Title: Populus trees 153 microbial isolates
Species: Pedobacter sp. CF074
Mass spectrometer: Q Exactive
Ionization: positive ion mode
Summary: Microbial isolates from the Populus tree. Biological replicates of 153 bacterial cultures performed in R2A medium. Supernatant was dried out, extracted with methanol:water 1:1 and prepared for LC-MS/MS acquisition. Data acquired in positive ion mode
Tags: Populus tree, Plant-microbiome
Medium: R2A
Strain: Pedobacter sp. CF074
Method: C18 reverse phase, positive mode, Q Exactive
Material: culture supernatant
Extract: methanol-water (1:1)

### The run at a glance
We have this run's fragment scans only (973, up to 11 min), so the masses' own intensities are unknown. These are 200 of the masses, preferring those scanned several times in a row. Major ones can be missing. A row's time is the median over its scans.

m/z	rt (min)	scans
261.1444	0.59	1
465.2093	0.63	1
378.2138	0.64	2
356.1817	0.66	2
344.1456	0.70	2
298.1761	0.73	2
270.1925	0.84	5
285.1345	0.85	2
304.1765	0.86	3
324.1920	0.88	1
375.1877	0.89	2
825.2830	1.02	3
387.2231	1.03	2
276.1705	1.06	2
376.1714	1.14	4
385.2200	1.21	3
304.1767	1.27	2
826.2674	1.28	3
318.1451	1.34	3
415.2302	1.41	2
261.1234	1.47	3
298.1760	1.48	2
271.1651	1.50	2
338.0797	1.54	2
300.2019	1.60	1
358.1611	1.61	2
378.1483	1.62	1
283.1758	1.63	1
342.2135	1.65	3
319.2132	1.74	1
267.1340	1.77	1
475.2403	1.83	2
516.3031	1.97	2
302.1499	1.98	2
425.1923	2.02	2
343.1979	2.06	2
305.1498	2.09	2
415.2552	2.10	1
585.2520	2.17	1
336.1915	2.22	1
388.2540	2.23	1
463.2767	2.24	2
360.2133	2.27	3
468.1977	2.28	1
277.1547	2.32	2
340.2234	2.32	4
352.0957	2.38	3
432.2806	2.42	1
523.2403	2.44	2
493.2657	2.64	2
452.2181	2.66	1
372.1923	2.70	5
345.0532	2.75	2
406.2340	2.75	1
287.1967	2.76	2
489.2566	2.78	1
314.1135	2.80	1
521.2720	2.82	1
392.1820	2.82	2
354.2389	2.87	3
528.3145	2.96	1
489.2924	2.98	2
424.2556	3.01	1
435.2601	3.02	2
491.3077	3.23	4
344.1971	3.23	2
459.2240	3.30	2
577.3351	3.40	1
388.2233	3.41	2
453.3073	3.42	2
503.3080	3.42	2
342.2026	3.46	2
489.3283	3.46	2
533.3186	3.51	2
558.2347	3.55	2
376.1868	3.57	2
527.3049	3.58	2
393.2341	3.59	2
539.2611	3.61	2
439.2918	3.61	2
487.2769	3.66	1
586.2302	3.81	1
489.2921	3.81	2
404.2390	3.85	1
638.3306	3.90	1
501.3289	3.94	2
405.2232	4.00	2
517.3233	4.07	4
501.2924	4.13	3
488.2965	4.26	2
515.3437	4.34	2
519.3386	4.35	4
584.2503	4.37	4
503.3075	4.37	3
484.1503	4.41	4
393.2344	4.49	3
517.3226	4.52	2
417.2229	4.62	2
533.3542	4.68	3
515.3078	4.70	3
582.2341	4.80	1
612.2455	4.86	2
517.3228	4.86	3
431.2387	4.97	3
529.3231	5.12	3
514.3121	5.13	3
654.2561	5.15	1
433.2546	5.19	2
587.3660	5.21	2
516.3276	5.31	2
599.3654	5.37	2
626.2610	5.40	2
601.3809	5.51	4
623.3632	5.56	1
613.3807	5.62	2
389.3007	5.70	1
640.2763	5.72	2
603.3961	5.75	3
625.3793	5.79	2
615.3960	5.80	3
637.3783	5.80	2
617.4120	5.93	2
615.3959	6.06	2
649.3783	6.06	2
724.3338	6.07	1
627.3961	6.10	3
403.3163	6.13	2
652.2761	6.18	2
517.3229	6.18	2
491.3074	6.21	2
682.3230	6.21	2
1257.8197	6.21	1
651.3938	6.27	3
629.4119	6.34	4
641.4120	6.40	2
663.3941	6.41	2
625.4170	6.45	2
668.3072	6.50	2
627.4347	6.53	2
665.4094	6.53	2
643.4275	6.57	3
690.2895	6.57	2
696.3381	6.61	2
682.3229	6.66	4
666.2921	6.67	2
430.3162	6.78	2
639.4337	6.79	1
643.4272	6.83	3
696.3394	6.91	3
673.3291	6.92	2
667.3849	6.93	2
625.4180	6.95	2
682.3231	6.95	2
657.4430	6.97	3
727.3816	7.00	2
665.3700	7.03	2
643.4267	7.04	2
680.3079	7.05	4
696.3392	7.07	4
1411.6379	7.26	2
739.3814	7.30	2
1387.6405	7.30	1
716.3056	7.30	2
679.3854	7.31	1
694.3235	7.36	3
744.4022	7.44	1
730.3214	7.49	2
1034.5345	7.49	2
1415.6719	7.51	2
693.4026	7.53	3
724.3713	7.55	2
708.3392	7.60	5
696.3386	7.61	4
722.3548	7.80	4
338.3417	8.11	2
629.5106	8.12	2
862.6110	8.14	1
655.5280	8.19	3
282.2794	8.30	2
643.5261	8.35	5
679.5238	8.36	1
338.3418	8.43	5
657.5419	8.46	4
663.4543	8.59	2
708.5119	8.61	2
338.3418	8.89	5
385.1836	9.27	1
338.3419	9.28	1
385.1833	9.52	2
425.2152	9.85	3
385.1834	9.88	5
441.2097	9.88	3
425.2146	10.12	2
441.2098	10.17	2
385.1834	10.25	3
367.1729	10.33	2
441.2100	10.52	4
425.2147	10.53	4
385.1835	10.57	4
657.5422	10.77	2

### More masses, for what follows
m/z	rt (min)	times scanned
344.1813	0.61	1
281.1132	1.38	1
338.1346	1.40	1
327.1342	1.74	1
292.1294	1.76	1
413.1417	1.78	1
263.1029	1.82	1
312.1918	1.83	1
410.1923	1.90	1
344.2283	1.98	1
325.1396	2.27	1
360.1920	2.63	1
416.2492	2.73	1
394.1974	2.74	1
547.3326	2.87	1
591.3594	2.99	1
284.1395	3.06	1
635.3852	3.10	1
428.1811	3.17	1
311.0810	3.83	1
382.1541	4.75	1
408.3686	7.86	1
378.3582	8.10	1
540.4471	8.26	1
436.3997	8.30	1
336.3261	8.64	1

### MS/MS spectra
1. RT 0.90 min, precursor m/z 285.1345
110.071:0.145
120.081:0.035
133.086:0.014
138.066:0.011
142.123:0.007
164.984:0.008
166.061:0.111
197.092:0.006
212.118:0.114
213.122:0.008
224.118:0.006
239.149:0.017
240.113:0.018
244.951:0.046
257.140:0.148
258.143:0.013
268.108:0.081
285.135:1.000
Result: [M+H]+ of C15H16N4O2; a weak lead is CYCLO(-HIS-PHE), O=C1NC(Cc2cnc[nH]2)C(=O)NC1Cc1ccccc1 or something close to it. Confidence 0.65.
Peak formulas, by exact mass:
- m/z 285.135 C15H17N4O2+ (precursor)
- m/z 268.108 C15H14N3O2+ (NH3 lost)
- m/z 257.140 C14H17N4O+ (CO lost)
- m/z 240.113 C14H14N3O+ (CH3NO lost)
- m/z 212.118 C13H14N3+ (C2H3NO2 lost)
- m/z 166.061 C7H8N3O2+ (C8H9N lost)
- m/z 138.066 C6H8N3O+ (C9H9NO lost)
- m/z 120.081 C8H10N+ (C7H7N3O2 lost)
- m/z 110.071 C5H8N3+ (C10H9NO2 lost)

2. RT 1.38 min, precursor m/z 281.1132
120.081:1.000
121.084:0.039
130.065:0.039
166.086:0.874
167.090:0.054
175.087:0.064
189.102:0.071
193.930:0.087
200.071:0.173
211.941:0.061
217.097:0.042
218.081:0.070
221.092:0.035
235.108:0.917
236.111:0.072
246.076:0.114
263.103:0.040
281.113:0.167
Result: Tentative: Asp-Phe (C13H16N2O5, [M+H]+), NC(CC(=O)O)C(=O)NC(Cc1ccccc1)C(=O)O, or a close isomer.
Peak formulas, by exact mass:
- m/z 281.113 C13H17N2O5+ (precursor)
- m/z 263.103 C13H15N2O4+ (H2O lost)
- m/z 246.076 C13H12NO4+ (H2O + NH3 lost)
- m/z 235.108 C12H15N2O3+ (CH2O2 lost)
- m/z 221.092 C11H13N2O3+ (C2H4O2 lost)
- m/z 218.081 C12H12NO3+ (CH5NO2 lost)
- m/z 217.097 C12H13N2O2+ (CH2O2 + H2O lost)
- m/z 200.071 C12H10NO2+
- m/z 189.102 C11H13N2O+ (C2H4O4 lost)
- m/z 175.087 C10H11N2O+ (C3H6O4 lost)
- m/z 166.086 C9H12NO2+ (C4H5NO3 lost)
- m/z 130.065 C9H8N+ (C4H9NO5 lost)
- m/z 120.081 C8H10N+ (C5H7NO5 lost)

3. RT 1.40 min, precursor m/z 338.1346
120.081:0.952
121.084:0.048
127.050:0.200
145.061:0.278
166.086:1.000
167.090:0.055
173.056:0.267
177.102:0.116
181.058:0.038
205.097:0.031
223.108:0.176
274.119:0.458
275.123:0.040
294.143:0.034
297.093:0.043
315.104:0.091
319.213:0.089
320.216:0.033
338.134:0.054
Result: [M+H]+ of C15H19N3O6; a weak lead is Asp-Gly-Phe, NC(CC(=O)O)C(=O)NCC(=O)NC(Cc1ccccc1)C(=O)O or something close to it. Confidence 0.63.
Peak formulas, by exact mass:
- m/z 338.134 C15H20N3O6+ (precursor)
- m/z 274.119 C14H16N3O3+ (CH2O2 + H2O lost)
- m/z 223.108 C11H15N2O3+ (C4H5NO3 lost)
- m/z 177.102 C10H13N2O+ (C5H7NO5 lost)
- m/z 173.056 C6H9N2O4+ (C9H11NO2 lost)
- m/z 166.086 C9H12NO2+ (C6H8N2O4 lost)
- m/z 145.061 C5H9N2O3+ (C10H11NO3 lost)
- m/z 127.050 C5H7N2O2+
- m/z 120.081 C8H10N+

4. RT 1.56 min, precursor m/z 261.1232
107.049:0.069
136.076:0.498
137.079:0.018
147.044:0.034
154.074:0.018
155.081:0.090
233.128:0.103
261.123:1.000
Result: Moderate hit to cyclo(tyrosyl-prolyl), C1(=O)C(Cc2ccc(O)cc2)N=C(O)C2CCCN12; C14H16N2O3 as [M+H]+. The formula is firmer than the structure.
Peak formulas, by exact mass:
- m/z 261.123 C14H17N2O3+ (precursor)
- m/z 233.128 C13H17N2O2+ (CO lost)
- m/z 155.081 C7H11N2O2+ (C7H6O lost)
- m/z 147.044 C9H7O2+ (C5H10N2O lost)
- m/z 136.076 C8H10NO+ (C6H7NO2 lost)
- m/z 107.049 C7H7O+ (C7H10N2O2 lost)

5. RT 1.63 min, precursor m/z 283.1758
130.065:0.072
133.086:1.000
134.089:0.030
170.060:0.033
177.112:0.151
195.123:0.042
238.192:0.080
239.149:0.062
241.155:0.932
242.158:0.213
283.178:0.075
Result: [M+H]+ of C12H26O7; best candidate, uncertain: Hexaethylene glycol, OCCOCCOCCOCCOCCOCCO. Confidence 0.62.
Peak formulas, by exact mass:
- m/z 283.178 C12H27O7+ (precursor)
- m/z 239.149 C10H23O6+ (C2H4O lost)
- m/z 195.123 C8H19O5+ (C4H8O2 lost)
- m/z 177.112 C8H17O4+ (C4H10O3 lost)
- m/z 133.086 C6H13O3+ (C6H14O4 lost)
Candidates for C12H26O7 [M+H]+, with the chance of each:
- Hexaethylene glycol, OCCOCCOCCOCCOCCOCCO 62%
- something else 38%

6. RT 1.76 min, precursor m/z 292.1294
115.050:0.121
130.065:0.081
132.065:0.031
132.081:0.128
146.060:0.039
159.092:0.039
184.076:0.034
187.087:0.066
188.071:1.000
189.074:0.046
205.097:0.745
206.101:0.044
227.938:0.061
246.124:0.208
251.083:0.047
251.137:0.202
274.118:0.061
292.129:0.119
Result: Likely NC(CO)C(=O)NC(Cc1c[nH]c2ccccc12)C(=O)O or a close isomer (C14H17N3O4, [M+H]+). Confidence 0.70. Likely class: Carboxylic acids and derivatives.
Peak formulas, by exact mass:
- m/z 292.129 C14H18N3O4+ (precursor)
- m/z 274.118 C14H16N3O3+ (H2O lost)
- m/z 246.124 C13H16N3O2+ (CH2O2 lost)
- m/z 205.097 C11H13N2O2+ (C3H5NO2 lost)
- m/z 188.071 C11H10NO2+ (C3H8N2O2 lost)
- m/z 187.087 C11H11N2O+ (C3H7NO3 lost)
- m/z 132.081 C9H10N+ (C5H8N2O4 lost)
- m/z 130.065 C9H8N+ (C5H10N2O4 lost)
- m/z 115.050 C4H7N2O2+ (C10H11NO2 lost)

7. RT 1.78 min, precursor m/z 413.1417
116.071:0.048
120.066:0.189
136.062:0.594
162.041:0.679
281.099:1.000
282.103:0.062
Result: Formula C15H20N6O8, ion [M+H]+. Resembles N6-Threonylcarbamoyladenosine (CC(O)C(NC(=O)Nc1ncnc2c1ncn2C1OC(CO)C(O)C1O)C(=O)O) but not peak for peak; possibly an isomer.
Peak formulas, by exact mass:
- m/z 281.099 C10H13N6O4+ (C5H8O4 lost)
- m/z 162.041 C6H4N5O+
- m/z 136.062 C5H6N5+
- m/z 120.066 C4H10NO3+

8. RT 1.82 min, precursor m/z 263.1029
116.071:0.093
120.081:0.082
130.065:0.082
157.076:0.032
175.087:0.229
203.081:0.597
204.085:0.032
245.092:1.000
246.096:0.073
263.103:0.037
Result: [M+H]+ of C13H14N2O4; a weak lead is O=C(O)CC1NC(=O)C(Cc2ccccc2)NC1=O or something close to it. Confidence 0.65.
Peak formulas, by exact mass:
- m/z 263.103 C13H15N2O4+ (precursor)
- m/z 245.092 C13H13N2O3+ (H2O lost)
- m/z 203.081 C11H11N2O2+ (C2H4O2 lost)
- m/z 175.087 C10H11N2O+ (C3H4O3 lost)
- m/z 130.065 C9H8N+ (C4H7NO4 lost)
- m/z 120.081 C8H10N+ (C5H5NO4 lost)
- m/z 116.071 C5H10NO2+ (C8H5NO2 lost)

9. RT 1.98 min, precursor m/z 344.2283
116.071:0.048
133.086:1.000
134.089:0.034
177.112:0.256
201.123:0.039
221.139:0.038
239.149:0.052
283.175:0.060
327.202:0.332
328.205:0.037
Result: Likely heptaethylene glycol, OCCOCCOCCOCCOCCOCCOCCO (C14H30O8, [M+NH4]+). Confidence 0.80.
Peak formulas, by exact mass:
- m/z 327.202 C14H31O8+ (NH3 lost)
- m/z 283.175 C12H27O7+ from *OCCOCCOCCOCCOCCOCCO
- m/z 239.149 C10H23O6+ from *OCCOCCOCCOCCOCCO
- m/z 177.112 C8H17O4+ from *CCOCCOCCOCCO
- m/z 133.086 C6H13O3+ from *CCOCCOCCO
Candidates for C14H30O8 [M+NH4]+, with the chance of each:
- heptaethylene glycol, OCCOCCOCCOCCOCCOCCOCCO 80%
- something else 20%

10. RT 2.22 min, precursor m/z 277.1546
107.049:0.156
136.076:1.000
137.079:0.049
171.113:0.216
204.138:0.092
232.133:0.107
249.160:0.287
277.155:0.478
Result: Tentative: Cyclo(Tyr-Leu) (C15H20N2O3, [M+H]+), CC(C)CC1NC(=O)C(Cc2ccc(O)cc2)NC1=O, or a close isomer.
Peak formulas, by exact mass:
- m/z 277.155 C15H21N2O3+ (precursor)
- m/z 249.160 C14H21N2O2+ (CO lost)
- m/z 232.133 C14H18NO2+ (CH3NO lost)
- m/z 171.113 C8H15N2O2+ (C7H6O lost)
- m/z 136.076 C8H10NO+ (C7H11NO2 lost)
- m/z 107.049 C7H7O+ (C8H14N2O2 lost)

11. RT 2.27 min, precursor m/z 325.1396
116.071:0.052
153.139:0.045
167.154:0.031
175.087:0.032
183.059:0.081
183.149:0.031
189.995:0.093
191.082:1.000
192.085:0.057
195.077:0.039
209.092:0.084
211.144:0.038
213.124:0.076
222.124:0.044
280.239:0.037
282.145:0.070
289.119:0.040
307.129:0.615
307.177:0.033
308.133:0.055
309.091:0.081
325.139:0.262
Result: [M+H]+ of C15H20N2O6; best candidate, uncertain: Quinoxalinedione + 2Methyl +, Cc1cc2[nH]c(=O)c(=O)n(CC(O)C(O)C(O)CO)c2cc1C. Confidence 0.54.
Peak formulas, by exact mass:
- m/z 325.139 C15H21N2O6+ (precursor)
- m/z 307.129 C15H19N2O5+ (H2O lost)
- m/z 289.119 C15H17N2O4+ (2 H2O lost)
- m/z 213.124 C10H17N2O3+ (C5H4O3 lost)
- m/z 209.092 C10H13N2O3+ (C5H8O3 lost)
- m/z 191.082 C10H11N2O2+ (C5H10O4 lost)
- m/z 153.139 C9H17N2+ (C6H4O6 lost)
- m/z 116.071 C5H10NO2+
Candidates for C15H20N2O6 [M+H]+, with the chance of each:
- Quinoxalinedione + 2Methyl +, Cc1cc2[nH]c(=O)c(=O)n(CC(O)C(O)C(O)CO)c2cc1C 54%
- CC1NC(=O)c2ccccc2N(CC(O)C(O)C(O)CO)C1=O 4%
- Cc1cc2[nH]c(=O)c(=O)[nH]c2c(CC(O)C(O)C(O)CO)c1C 4%
- something else 38%

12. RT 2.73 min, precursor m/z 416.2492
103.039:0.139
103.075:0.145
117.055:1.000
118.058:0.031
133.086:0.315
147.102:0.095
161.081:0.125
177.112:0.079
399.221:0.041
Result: [M+NH4]+ of C17H34O10; best candidate, uncertain: COC(=O)COCCOCCOCCOCCOCCOCCOCCO. Confidence 0.66. Likely class: Carboxylic acids and derivatives.
Peak formulas, by exact mass:
- m/z 177.112 C8H17O4+
- m/z 161.081 C7H13O4+
- m/z 147.102 C7H15O3+
- m/z 133.086 C6H13O3+
- m/z 117.055 C5H9O3+
- m/z 103.075 C5H11O2+
- m/z 103.039 C4H7O3+
Candidates for C17H34O10 [M+NH4]+, with the chance of each:
- COC(=O)COCCOCCOCCOCCOCCOCCOCCO 66%
- O=C(O)CCOCCOCCOCCOCCOCCOCCOCCO 4%
- something else 30%

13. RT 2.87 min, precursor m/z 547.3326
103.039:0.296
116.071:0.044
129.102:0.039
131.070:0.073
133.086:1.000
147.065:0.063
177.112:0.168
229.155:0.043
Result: [M+H]+ of C24H50O13; best candidate, uncertain: dodecaethylene glycol, OCCOCCOCCOCCOCCOCCOCCOCCOCCOCCOCCOCCO. Confidence 0.59. Likely class: Organooxygen compounds.
Peak formulas, by exact mass:
- m/z 177.112 C8H17O4+
- m/z 147.065 C6H11O4+
- m/z 133.086 C6H13O3+
- m/z 131.070 C6H11O3+
- m/z 103.039 C4H7O3+
Candidates for C24H50O13 [M+H]+, with the chance of each:
- dodecaethylene glycol, OCCOCCOCCOCCOCCOCCOCCOCCOCCOCCOCCOCCO 59%
- something else 41%

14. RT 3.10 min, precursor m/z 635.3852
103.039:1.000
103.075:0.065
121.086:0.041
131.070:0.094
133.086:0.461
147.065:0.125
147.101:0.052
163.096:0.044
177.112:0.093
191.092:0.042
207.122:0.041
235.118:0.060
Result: [M+H]+ of C28H58O15; a weak lead is HO-PEG14-OH, OCCOCCOCCOCCOCCOCCOCCOCCOCCOCCOCCOCCOCCOCCO or something close to it. Confidence 0.69.
Peak formulas, by exact mass:
- m/z 235.118 C10H19O6+
- m/z 207.122 C9H19O5+
- m/z 191.092 C8H15O5+
- m/z 177.112 C8H17O4+
- m/z 163.096 C7H15O4+
- m/z 147.101 C7H15O3+
- m/z 147.065 C6H11O4+
- m/z 133.086 C6H13O3+
- m/z 131.070 C6H11O3+
- m/z 121.086 C5H13O3+
- m/z 103.075 C5H11O2+
- m/z 103.039 C4H7O3+
Candidates for C28H58O15 [M+H]+, with the chance of each:
- HO-PEG14-OH, OCCOCCOCCOCCOCCOCCOCCOCCOCCOCCOCCOCCOCCOCCO 31%
- COCCOCCOCCOCCOCCOCCOCCOCCOCCOCCOCCOCCOCC(O)CO 6%
- something else 63%

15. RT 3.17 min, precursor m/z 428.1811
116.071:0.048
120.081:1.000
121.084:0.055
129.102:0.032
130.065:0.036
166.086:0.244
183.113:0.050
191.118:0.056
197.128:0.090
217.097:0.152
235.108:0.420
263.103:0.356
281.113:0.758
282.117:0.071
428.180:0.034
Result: [M+H]+ of C22H25N3O6; a weak lead is Phe-Asp-Phe, NC(Cc1ccccc1)C(=O)NC(CC(=O)O)C(=O)NC(Cc1ccccc1)C(=O)O or something close to it. Confidence 0.64.
Peak formulas, by exact mass:
- m/z 428.180 C22H26N3O6+ (precursor)
- m/z 281.113 C13H17N2O5+ (C9H9NO lost)
- m/z 263.103 C13H15N2O4+ (C9H11NO2 lost)
- m/z 235.108 C12H15N2O3+ (C10H11NO3 lost)
- m/z 217.097 C12H13N2O2+
- m/z 197.128 C10H17N2O2+
- m/z 191.118 C11H15N2O+
- m/z 183.113 C9H15N2O2+
- m/z 166.086 C9H12NO2+
- m/z 120.081 C8H10N+
- m/z 116.071 C5H10NO2+

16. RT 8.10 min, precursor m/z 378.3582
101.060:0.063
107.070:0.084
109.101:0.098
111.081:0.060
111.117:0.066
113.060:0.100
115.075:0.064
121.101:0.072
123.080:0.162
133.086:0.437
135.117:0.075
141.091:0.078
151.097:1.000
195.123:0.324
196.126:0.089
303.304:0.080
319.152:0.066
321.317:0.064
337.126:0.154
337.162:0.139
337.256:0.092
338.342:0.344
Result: [M+NH4]+ of C21H44O4; a weak lead is 2-[2-(2-pentadecoxyethoxy)ethoxy]ethanol, CCCCCCCCCCCCCCCOCCOCCOCCO or something close to it. Confidence 0.54.
Peak formulas, by exact mass:
- m/z 151.097 C6H15O4+
- m/z 141.091 C8H13O2+
- m/z 135.117 C10H15+
- m/z 123.080 C8H11O+
- m/z 121.101 C9H13+
- m/z 115.075 C6H11O2+
- m/z 113.060 C6H9O2+
- m/z 111.117 C8H15+
- m/z 111.081 C7H11O+
- m/z 109.101 C8H13+
- m/z 107.070 C4H11O3+
- m/z 101.060 C5H9O2+

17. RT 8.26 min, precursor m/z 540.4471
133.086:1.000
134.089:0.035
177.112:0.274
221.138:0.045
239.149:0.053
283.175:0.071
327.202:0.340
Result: [M+NH4]+ of C28H58O8; a weak lead is CCCCCCCCCCCCCCOCCOCCOCCOCCOCCOCCOCCO or something close to it. Confidence 0.51. Likely class: Organooxygen compounds.
Peak formulas, by exact mass:
- m/z 327.202 C14H31O8+
- m/z 283.175 C12H27O7+
- m/z 239.149 C10H23O6+

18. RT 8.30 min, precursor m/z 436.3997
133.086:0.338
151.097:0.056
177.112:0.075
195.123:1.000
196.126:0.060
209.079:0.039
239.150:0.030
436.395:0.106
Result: [M+NH4]+ of C24H50O5; a weak lead is 2-[2-[2-(2-hexadecoxyethoxy)ethoxy]ethoxy]ethanol, CCCCCCCCCCCCCCCCOCCOCCOCCOCCO or something close to it. Confidence 0.69.
Peak formulas, by exact mass:
- m/z 436.395 C24H54NO5+ (precursor)
- m/z 195.123 C8H19O5+
- m/z 151.097 C6H15O4+

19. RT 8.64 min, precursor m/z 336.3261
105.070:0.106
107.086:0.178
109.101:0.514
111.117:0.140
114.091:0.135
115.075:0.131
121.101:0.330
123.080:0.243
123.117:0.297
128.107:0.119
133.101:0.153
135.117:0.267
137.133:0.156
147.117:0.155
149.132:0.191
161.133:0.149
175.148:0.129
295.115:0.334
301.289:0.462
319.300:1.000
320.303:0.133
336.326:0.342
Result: Tentatively the lipid FA 22:2 amide (C22H41NO, [M+H]+). Confidence 0.61.
Peak formulas, by exact mass:
- m/z 336.326 C22H42NO+ (precursor)
- m/z 319.300 C22H39O+ (NH3 lost)
- m/z 301.289 C22H37+ (H2O + NH3 lost)
- m/z 175.148 C13H19+
- m/z 161.133 C12H17+
- m/z 149.132 C11H17+ (C11H25NO lost)
- m/z 147.117 C11H15+
- m/z 137.133 C10H17+ (C12H25NO lost)
- m/z 135.117 C10H15+
- m/z 133.101 C10H13+
- m/z 128.107 C7H14NO+
- m/z 123.117 C9H15+
- m/z 123.080 C8H11O+
- m/z 121.101 C9H13+
- m/z 114.091 C6H12NO+
- m/z 111.117 C8H15+
- m/z 109.101 C8H13+
- m/z 107.086 C8H11+
- m/z 105.070 C8H9+

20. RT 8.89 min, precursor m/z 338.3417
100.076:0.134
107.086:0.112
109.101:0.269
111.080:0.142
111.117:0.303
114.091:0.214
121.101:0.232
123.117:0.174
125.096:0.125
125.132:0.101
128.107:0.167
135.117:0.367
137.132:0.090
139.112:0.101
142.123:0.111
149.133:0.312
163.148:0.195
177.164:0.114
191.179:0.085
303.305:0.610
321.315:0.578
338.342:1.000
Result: [M+H]+ of FA 22:1 amide, C22H43NO; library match, given at the level the spectrum supports. Double-bond position and branching are not determined.
Peak formulas, by exact mass:
- m/z 338.342 C22H44NO+ (precursor)
- m/z 321.315 C22H41O+ (NH3 lost)
- m/z 303.305 C22H39+ (H2O + NH3 lost)
- m/z 177.164 C13H21+
- m/z 163.148 C12H19+
- m/z 149.133 C11H17+
- m/z 142.123 C8H16NO+ (C14H28 lost)
- m/z 139.112 C9H15O+ (C13H29N lost)
- m/z 137.132 C10H17+
- m/z 135.117 C10H15+
- m/z 128.107 C7H14NO+
- m/z 125.132 C9H17+
- m/z 123.117 C9H15+
- m/z 121.101 C9H13+
- m/z 114.091 C6H12NO+
- m/z 111.117 C8H15+
- m/z 109.101 C8H13+

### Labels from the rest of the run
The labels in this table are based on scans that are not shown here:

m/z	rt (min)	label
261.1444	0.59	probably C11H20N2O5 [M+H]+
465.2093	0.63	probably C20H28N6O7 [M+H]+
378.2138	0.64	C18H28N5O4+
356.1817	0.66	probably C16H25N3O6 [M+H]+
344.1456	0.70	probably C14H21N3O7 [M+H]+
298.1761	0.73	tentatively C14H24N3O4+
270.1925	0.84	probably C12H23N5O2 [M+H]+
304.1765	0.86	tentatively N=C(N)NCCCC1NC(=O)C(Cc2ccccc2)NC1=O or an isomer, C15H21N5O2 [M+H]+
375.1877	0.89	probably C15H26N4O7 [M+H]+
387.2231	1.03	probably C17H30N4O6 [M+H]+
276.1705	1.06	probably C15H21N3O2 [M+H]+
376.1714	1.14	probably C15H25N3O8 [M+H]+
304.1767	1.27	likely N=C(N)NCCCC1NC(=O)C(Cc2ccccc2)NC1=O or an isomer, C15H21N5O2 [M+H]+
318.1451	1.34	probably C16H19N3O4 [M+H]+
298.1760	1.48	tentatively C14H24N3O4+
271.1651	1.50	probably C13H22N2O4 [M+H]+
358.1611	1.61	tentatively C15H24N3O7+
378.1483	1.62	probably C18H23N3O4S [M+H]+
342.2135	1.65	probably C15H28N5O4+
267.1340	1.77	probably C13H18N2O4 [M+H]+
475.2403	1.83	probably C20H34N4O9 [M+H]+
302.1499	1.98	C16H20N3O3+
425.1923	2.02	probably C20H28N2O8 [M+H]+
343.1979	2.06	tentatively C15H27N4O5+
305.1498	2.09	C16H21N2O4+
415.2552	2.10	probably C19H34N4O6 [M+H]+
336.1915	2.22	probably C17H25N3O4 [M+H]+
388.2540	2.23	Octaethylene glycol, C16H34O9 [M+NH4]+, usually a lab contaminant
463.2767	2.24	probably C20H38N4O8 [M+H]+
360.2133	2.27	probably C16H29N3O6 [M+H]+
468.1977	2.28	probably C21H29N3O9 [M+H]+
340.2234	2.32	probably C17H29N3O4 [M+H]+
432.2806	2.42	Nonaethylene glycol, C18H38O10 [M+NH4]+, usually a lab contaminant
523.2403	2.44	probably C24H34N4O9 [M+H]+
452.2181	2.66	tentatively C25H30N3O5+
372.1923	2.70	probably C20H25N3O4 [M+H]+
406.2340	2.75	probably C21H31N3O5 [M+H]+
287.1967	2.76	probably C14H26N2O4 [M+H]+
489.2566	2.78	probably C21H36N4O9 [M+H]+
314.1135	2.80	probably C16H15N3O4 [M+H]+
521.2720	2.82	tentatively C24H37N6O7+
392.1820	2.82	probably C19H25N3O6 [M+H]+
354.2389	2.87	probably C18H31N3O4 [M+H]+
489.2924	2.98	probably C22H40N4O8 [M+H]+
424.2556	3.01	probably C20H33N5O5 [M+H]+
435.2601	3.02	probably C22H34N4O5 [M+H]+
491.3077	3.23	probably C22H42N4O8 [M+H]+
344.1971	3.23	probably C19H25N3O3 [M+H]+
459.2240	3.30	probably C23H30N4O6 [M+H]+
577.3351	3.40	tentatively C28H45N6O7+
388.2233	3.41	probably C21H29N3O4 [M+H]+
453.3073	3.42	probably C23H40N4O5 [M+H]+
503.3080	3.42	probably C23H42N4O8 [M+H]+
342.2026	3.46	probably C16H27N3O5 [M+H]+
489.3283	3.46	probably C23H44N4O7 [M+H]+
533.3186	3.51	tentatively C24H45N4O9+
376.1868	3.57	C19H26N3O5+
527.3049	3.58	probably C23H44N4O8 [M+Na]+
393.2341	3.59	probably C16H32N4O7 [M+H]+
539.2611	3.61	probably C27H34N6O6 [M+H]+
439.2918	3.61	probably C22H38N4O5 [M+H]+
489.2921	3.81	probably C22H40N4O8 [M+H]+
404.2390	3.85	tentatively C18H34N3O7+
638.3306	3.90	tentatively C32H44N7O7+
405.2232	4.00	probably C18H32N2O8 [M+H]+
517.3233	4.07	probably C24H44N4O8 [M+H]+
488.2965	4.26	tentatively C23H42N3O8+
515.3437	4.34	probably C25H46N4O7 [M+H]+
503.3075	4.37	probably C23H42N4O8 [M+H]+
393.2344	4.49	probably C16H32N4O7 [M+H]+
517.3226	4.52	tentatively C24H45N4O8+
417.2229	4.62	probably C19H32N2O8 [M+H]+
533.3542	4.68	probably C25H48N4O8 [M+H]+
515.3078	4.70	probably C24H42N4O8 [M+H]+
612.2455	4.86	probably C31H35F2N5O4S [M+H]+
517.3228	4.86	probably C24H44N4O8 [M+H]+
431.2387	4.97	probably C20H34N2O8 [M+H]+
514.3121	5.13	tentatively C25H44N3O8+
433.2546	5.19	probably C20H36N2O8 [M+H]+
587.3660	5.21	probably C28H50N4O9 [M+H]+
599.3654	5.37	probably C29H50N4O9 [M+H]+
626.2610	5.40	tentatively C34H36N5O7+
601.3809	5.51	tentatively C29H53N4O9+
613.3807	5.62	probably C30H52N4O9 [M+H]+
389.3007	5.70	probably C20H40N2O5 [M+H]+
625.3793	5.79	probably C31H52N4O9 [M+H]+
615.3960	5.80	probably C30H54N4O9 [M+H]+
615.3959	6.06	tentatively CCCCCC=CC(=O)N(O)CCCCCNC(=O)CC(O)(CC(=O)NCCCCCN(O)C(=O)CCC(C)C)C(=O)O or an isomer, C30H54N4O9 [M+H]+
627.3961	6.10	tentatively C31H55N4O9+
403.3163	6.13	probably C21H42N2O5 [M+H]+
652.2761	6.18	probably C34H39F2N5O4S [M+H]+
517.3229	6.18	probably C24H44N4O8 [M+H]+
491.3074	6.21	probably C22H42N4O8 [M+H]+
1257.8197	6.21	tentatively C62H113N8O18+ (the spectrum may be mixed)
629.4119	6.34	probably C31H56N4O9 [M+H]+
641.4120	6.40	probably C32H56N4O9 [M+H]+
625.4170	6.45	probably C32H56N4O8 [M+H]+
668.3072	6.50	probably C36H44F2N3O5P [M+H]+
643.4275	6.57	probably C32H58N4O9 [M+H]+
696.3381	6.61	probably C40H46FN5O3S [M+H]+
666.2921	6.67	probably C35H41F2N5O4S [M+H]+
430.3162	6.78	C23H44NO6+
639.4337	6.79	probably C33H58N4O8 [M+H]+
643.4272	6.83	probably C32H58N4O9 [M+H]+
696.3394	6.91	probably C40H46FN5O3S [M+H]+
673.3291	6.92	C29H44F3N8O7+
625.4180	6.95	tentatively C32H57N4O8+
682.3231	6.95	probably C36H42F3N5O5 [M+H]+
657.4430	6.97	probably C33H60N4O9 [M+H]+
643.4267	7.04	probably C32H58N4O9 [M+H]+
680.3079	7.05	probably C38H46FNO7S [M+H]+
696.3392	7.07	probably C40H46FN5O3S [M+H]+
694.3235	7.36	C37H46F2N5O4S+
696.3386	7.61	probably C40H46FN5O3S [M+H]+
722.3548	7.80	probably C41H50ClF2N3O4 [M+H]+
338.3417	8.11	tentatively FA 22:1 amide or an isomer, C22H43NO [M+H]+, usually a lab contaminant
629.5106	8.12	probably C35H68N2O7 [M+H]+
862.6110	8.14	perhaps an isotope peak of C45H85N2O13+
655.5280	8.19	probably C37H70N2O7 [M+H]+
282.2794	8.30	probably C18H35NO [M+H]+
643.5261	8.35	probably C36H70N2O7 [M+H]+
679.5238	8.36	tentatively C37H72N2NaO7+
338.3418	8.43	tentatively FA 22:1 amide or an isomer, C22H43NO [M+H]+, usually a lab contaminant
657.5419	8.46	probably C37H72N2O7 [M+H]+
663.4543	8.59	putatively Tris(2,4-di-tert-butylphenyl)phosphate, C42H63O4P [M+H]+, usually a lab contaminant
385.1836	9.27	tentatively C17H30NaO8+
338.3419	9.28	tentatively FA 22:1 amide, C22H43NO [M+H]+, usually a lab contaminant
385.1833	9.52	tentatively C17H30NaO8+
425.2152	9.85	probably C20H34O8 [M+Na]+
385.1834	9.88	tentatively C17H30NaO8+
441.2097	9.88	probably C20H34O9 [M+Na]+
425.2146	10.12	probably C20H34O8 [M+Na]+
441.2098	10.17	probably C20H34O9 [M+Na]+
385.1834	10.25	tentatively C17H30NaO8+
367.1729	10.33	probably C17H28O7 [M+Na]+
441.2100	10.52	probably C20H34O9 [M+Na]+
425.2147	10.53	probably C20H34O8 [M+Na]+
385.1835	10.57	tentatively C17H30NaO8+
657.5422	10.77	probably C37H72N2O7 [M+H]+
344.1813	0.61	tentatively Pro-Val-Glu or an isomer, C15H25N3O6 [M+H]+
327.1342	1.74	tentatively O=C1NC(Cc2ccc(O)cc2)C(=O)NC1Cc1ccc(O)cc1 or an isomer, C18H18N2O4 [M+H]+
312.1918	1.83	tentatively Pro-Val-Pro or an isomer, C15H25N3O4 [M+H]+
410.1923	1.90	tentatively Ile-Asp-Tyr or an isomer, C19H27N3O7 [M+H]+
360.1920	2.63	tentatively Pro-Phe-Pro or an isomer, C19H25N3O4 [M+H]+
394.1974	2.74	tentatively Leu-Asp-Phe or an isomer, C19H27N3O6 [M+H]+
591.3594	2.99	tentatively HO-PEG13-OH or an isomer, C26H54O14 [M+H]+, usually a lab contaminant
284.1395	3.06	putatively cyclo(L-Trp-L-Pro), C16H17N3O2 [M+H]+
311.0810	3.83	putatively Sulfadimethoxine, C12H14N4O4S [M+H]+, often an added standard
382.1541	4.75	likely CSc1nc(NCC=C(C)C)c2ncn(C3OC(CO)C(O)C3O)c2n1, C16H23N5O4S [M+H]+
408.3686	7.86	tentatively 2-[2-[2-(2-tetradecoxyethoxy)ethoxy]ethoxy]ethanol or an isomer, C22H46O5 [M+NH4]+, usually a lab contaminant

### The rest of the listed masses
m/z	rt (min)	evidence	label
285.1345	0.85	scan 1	tentatively CYCLO(-HIS-PHE) or an isomer, C15H16N4O2 [M+H]+
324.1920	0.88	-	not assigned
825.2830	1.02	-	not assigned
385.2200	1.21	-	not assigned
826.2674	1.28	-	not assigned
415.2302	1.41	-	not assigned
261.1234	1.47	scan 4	tentatively cyclo(tyrosyl-prolyl) or an isomer, C14H16N2O3 [M+H]+
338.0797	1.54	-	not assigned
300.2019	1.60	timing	probably [M+NH4]+ of the molecule that gives 283.1758 (tentatively Hexaethylene glycol), usually a lab contaminant
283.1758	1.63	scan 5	tentatively Hexaethylene glycol, C12H26O7 [M+H]+, usually a lab contaminant
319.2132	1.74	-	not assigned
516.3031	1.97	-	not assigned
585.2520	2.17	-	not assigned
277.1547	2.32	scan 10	tentatively Cyclo(Tyr-Leu) or an isomer, C15H20N2O3 [M+H]+
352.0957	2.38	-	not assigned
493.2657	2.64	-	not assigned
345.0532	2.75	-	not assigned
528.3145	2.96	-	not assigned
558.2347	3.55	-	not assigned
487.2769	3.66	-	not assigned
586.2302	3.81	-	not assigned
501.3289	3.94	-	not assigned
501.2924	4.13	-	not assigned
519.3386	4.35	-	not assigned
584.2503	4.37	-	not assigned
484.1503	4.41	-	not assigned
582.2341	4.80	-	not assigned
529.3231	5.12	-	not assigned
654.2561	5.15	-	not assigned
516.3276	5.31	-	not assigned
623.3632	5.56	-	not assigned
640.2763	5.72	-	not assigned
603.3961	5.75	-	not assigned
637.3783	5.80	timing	probably [M+Na]+ of the molecule that gives 615.3960 (C30H54N4O9)
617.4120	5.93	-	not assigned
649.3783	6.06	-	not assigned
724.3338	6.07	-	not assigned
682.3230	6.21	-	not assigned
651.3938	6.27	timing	probably [M+Na]+ of the molecule that gives 629.4119 (C31H56N4O9)
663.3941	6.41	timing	probably [M+Na]+ of the molecule that gives 641.4120 (C32H56N4O9)
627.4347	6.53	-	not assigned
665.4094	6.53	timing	probably [M+Na]+ of the molecule that gives 643.4275 (C32H58N4O9)
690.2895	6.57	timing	probably [M+Na]+ of the molecule that gives 668.3072 (C36H44F2N3O5P)
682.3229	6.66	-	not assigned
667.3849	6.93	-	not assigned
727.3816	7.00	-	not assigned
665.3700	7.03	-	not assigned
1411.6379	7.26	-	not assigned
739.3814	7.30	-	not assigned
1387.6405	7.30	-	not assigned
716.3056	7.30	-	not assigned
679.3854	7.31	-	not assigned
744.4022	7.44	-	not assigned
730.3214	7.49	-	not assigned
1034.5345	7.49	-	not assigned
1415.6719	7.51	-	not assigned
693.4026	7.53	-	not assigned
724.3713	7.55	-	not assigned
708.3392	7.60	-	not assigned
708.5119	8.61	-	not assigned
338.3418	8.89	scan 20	putatively FA 22:1 amide, C22H43NO [M+H]+, usually a lab contaminant
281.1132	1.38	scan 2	tentatively Asp-Phe or an isomer, C13H16N2O5 [M+H]+
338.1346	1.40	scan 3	tentatively Asp-Gly-Phe or an isomer, C15H19N3O6 [M+H]+
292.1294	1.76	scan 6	likely NC(CO)C(=O)NC(Cc1c[nH]c2ccccc12)C(=O)O or an isomer, C14H17N3O4 [M+H]+
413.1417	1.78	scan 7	tentatively N6-Threonylcarbamoyladenosine or an isomer, C15H20N6O8 [M+H]+
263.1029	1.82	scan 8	tentatively O=C(O)CC1NC(=O)C(Cc2ccccc2)NC1=O or an isomer, C13H14N2O4 [M+H]+
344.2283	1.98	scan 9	likely heptaethylene glycol, C14H30O8 [M+NH4]+, usually a lab contaminant
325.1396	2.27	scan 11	tentatively Quinoxalinedione + 2Methyl +, C15H20N2O6 [M+H]+
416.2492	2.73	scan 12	tentatively COC(=O)COCCOCCOCCOCCOCCOCCOCCO, C17H34O10 [M+NH4]+, usually a lab contaminant
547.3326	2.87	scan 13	tentatively dodecaethylene glycol, C24H50O13 [M+H]+, usually a lab contaminant
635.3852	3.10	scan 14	tentatively HO-PEG14-OH or an isomer, C28H58O15 [M+H]+, usually a lab contaminant
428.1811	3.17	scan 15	tentatively Phe-Asp-Phe or an isomer, C22H25N3O6 [M+H]+
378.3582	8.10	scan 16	tentatively 2-[2-(2-pentadecoxyethoxy)ethoxy]ethanol or an isomer, C21H44O4 [M+NH4]+, usually a lab contaminant
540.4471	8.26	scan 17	tentatively CCCCCCCCCCCCCCOCCOCCOCCOCCOCCOCCOCCO or an isomer, C28H58O8 [M+NH4]+, usually a lab contaminant
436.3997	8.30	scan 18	tentatively 2-[2-[2-(2-hexadecoxyethoxy)ethoxy]ethoxy]ethanol or an isomer, C24H50O5 [M+NH4]+, usually a lab contaminant
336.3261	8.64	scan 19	tentatively FA 22:2 amide, C22H41NO [M+H]+, usually a lab contaminant

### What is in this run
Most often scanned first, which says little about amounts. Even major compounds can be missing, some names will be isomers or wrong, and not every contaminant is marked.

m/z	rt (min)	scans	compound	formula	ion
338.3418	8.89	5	putatively FA 22:1 amide, usually a lab contaminant	C22H43NO	[M+H]+
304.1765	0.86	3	tentatively N=C(N)NCCCC1NC(=O)C(Cc2ccccc2)NC1=O or an isomer	C15H21N5O2	[M+H]+
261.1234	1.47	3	tentatively cyclo(tyrosyl-prolyl) or an isomer	C14H16N2O3	[M+H]+
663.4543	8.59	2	putatively Tris(2,4-di-tert-butylphenyl)phosphate, usually a lab contaminant	C42H63O4P	[M+H]+
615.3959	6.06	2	tentatively CCCCCC=CC(=O)N(O)CCCCCNC(=O)CC(O)(CC(=O)NCCCCCN(O)C(=O)CCC(C)C)C(=O)O or an isomer	C30H54N4O9	[M+H]+
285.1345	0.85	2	tentatively CYCLO(-HIS-PHE) or an isomer	C15H16N4O2	[M+H]+
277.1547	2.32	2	tentatively Cyclo(Tyr-Leu) or an isomer	C15H20N2O3	[M+H]+
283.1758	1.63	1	tentatively Hexaethylene glycol, usually a lab contaminant	C12H26O7	[M+H]+
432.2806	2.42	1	Nonaethylene glycol, usually a lab contaminant	C18H38O10	[M+NH4]+
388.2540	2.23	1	Octaethylene glycol, usually a lab contaminant	C16H34O9	[M+NH4]+
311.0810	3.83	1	putatively Sulfadimethoxine, often an added standard	C12H14N4O4S	[M+H]+
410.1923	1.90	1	tentatively Ile-Asp-Tyr or an isomer	C19H27N3O7	[M+H]+
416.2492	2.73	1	tentatively COC(=O)COCCOCCOCCOCCOCCOCCOCCO, usually a lab contaminant	C17H34O10	[M+NH4]+
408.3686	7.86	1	tentatively 2-[2-[2-(2-tetradecoxyethoxy)ethoxy]ethoxy]ethanol or an isomer, usually a lab contaminant	C22H46O5	[M+NH4]+
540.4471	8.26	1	tentatively CCCCCCCCCCCCCCOCCOCCOCCOCCOCCOCCOCCO or an isomer, usually a lab contaminant	C28H58O8	[M+NH4]+
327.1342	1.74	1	tentatively O=C1NC(Cc2ccc(O)cc2)C(=O)NC1Cc1ccc(O)cc1 or an isomer	C18H18N2O4	[M+H]+
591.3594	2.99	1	tentatively HO-PEG13-OH or an isomer, usually a lab contaminant	C26H54O14	[M+H]+
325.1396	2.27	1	tentatively Quinoxalinedione + 2Methyl +	C15H20N2O6	[M+H]+
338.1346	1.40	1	tentatively Asp-Gly-Phe or an isomer	C15H19N3O6	[M+H]+
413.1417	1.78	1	tentatively N6-Threonylcarbamoyladenosine or an isomer	C15H20N6O8	[M+H]+
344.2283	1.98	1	likely heptaethylene glycol, usually a lab contaminant	C14H30O8	[M+NH4]+
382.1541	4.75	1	likely CSc1nc(NCC=C(C)C)c2ncn(C3OC(CO)C(O)C3O)c2n1	C16H23N5O4S	[M+H]+
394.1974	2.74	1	tentatively Leu-Asp-Phe or an isomer	C19H27N3O6	[M+H]+
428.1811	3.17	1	tentatively Phe-Asp-Phe or an isomer	C22H25N3O6	[M+H]+
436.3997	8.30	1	tentatively 2-[2-[2-(2-hexadecoxyethoxy)ethoxy]ethoxy]ethanol or an isomer, usually a lab contaminant	C24H50O5	[M+NH4]+
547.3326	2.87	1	tentatively dodecaethylene glycol, usually a lab contaminant	C24H50O13	[M+H]+
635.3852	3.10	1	tentatively HO-PEG14-OH or an isomer, usually a lab contaminant	C28H58O15	[M+H]+
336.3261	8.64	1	tentatively FA 22:2 amide, usually a lab contaminant	C22H41NO	[M+H]+
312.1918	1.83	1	tentatively Pro-Val-Pro or an isomer	C15H25N3O4	[M+H]+
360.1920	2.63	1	tentatively Pro-Phe-Pro or an isomer	C19H25N3O4	[M+H]+
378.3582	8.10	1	tentatively 2-[2-(2-pentadecoxyethoxy)ethoxy]ethanol or an isomer, usually a lab contaminant	C21H44O4	[M+NH4]+
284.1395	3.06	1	putatively cyclo(L-Trp-L-Pro)	C16H17N3O2	[M+H]+
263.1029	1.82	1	tentatively O=C(O)CC1NC(=O)C(Cc2ccccc2)NC1=O or an isomer	C13H14N2O4	[M+H]+
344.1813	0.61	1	tentatively Pro-Val-Glu or an isomer	C15H25N3O6	[M+H]+
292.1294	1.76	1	likely NC(CO)C(=O)NC(Cc1c[nH]c2ccccc12)C(=O)O or an isomer	C14H17N3O4	[M+H]+
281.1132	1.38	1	tentatively Asp-Phe or an isomer	C13H16N2O5	[M+H]+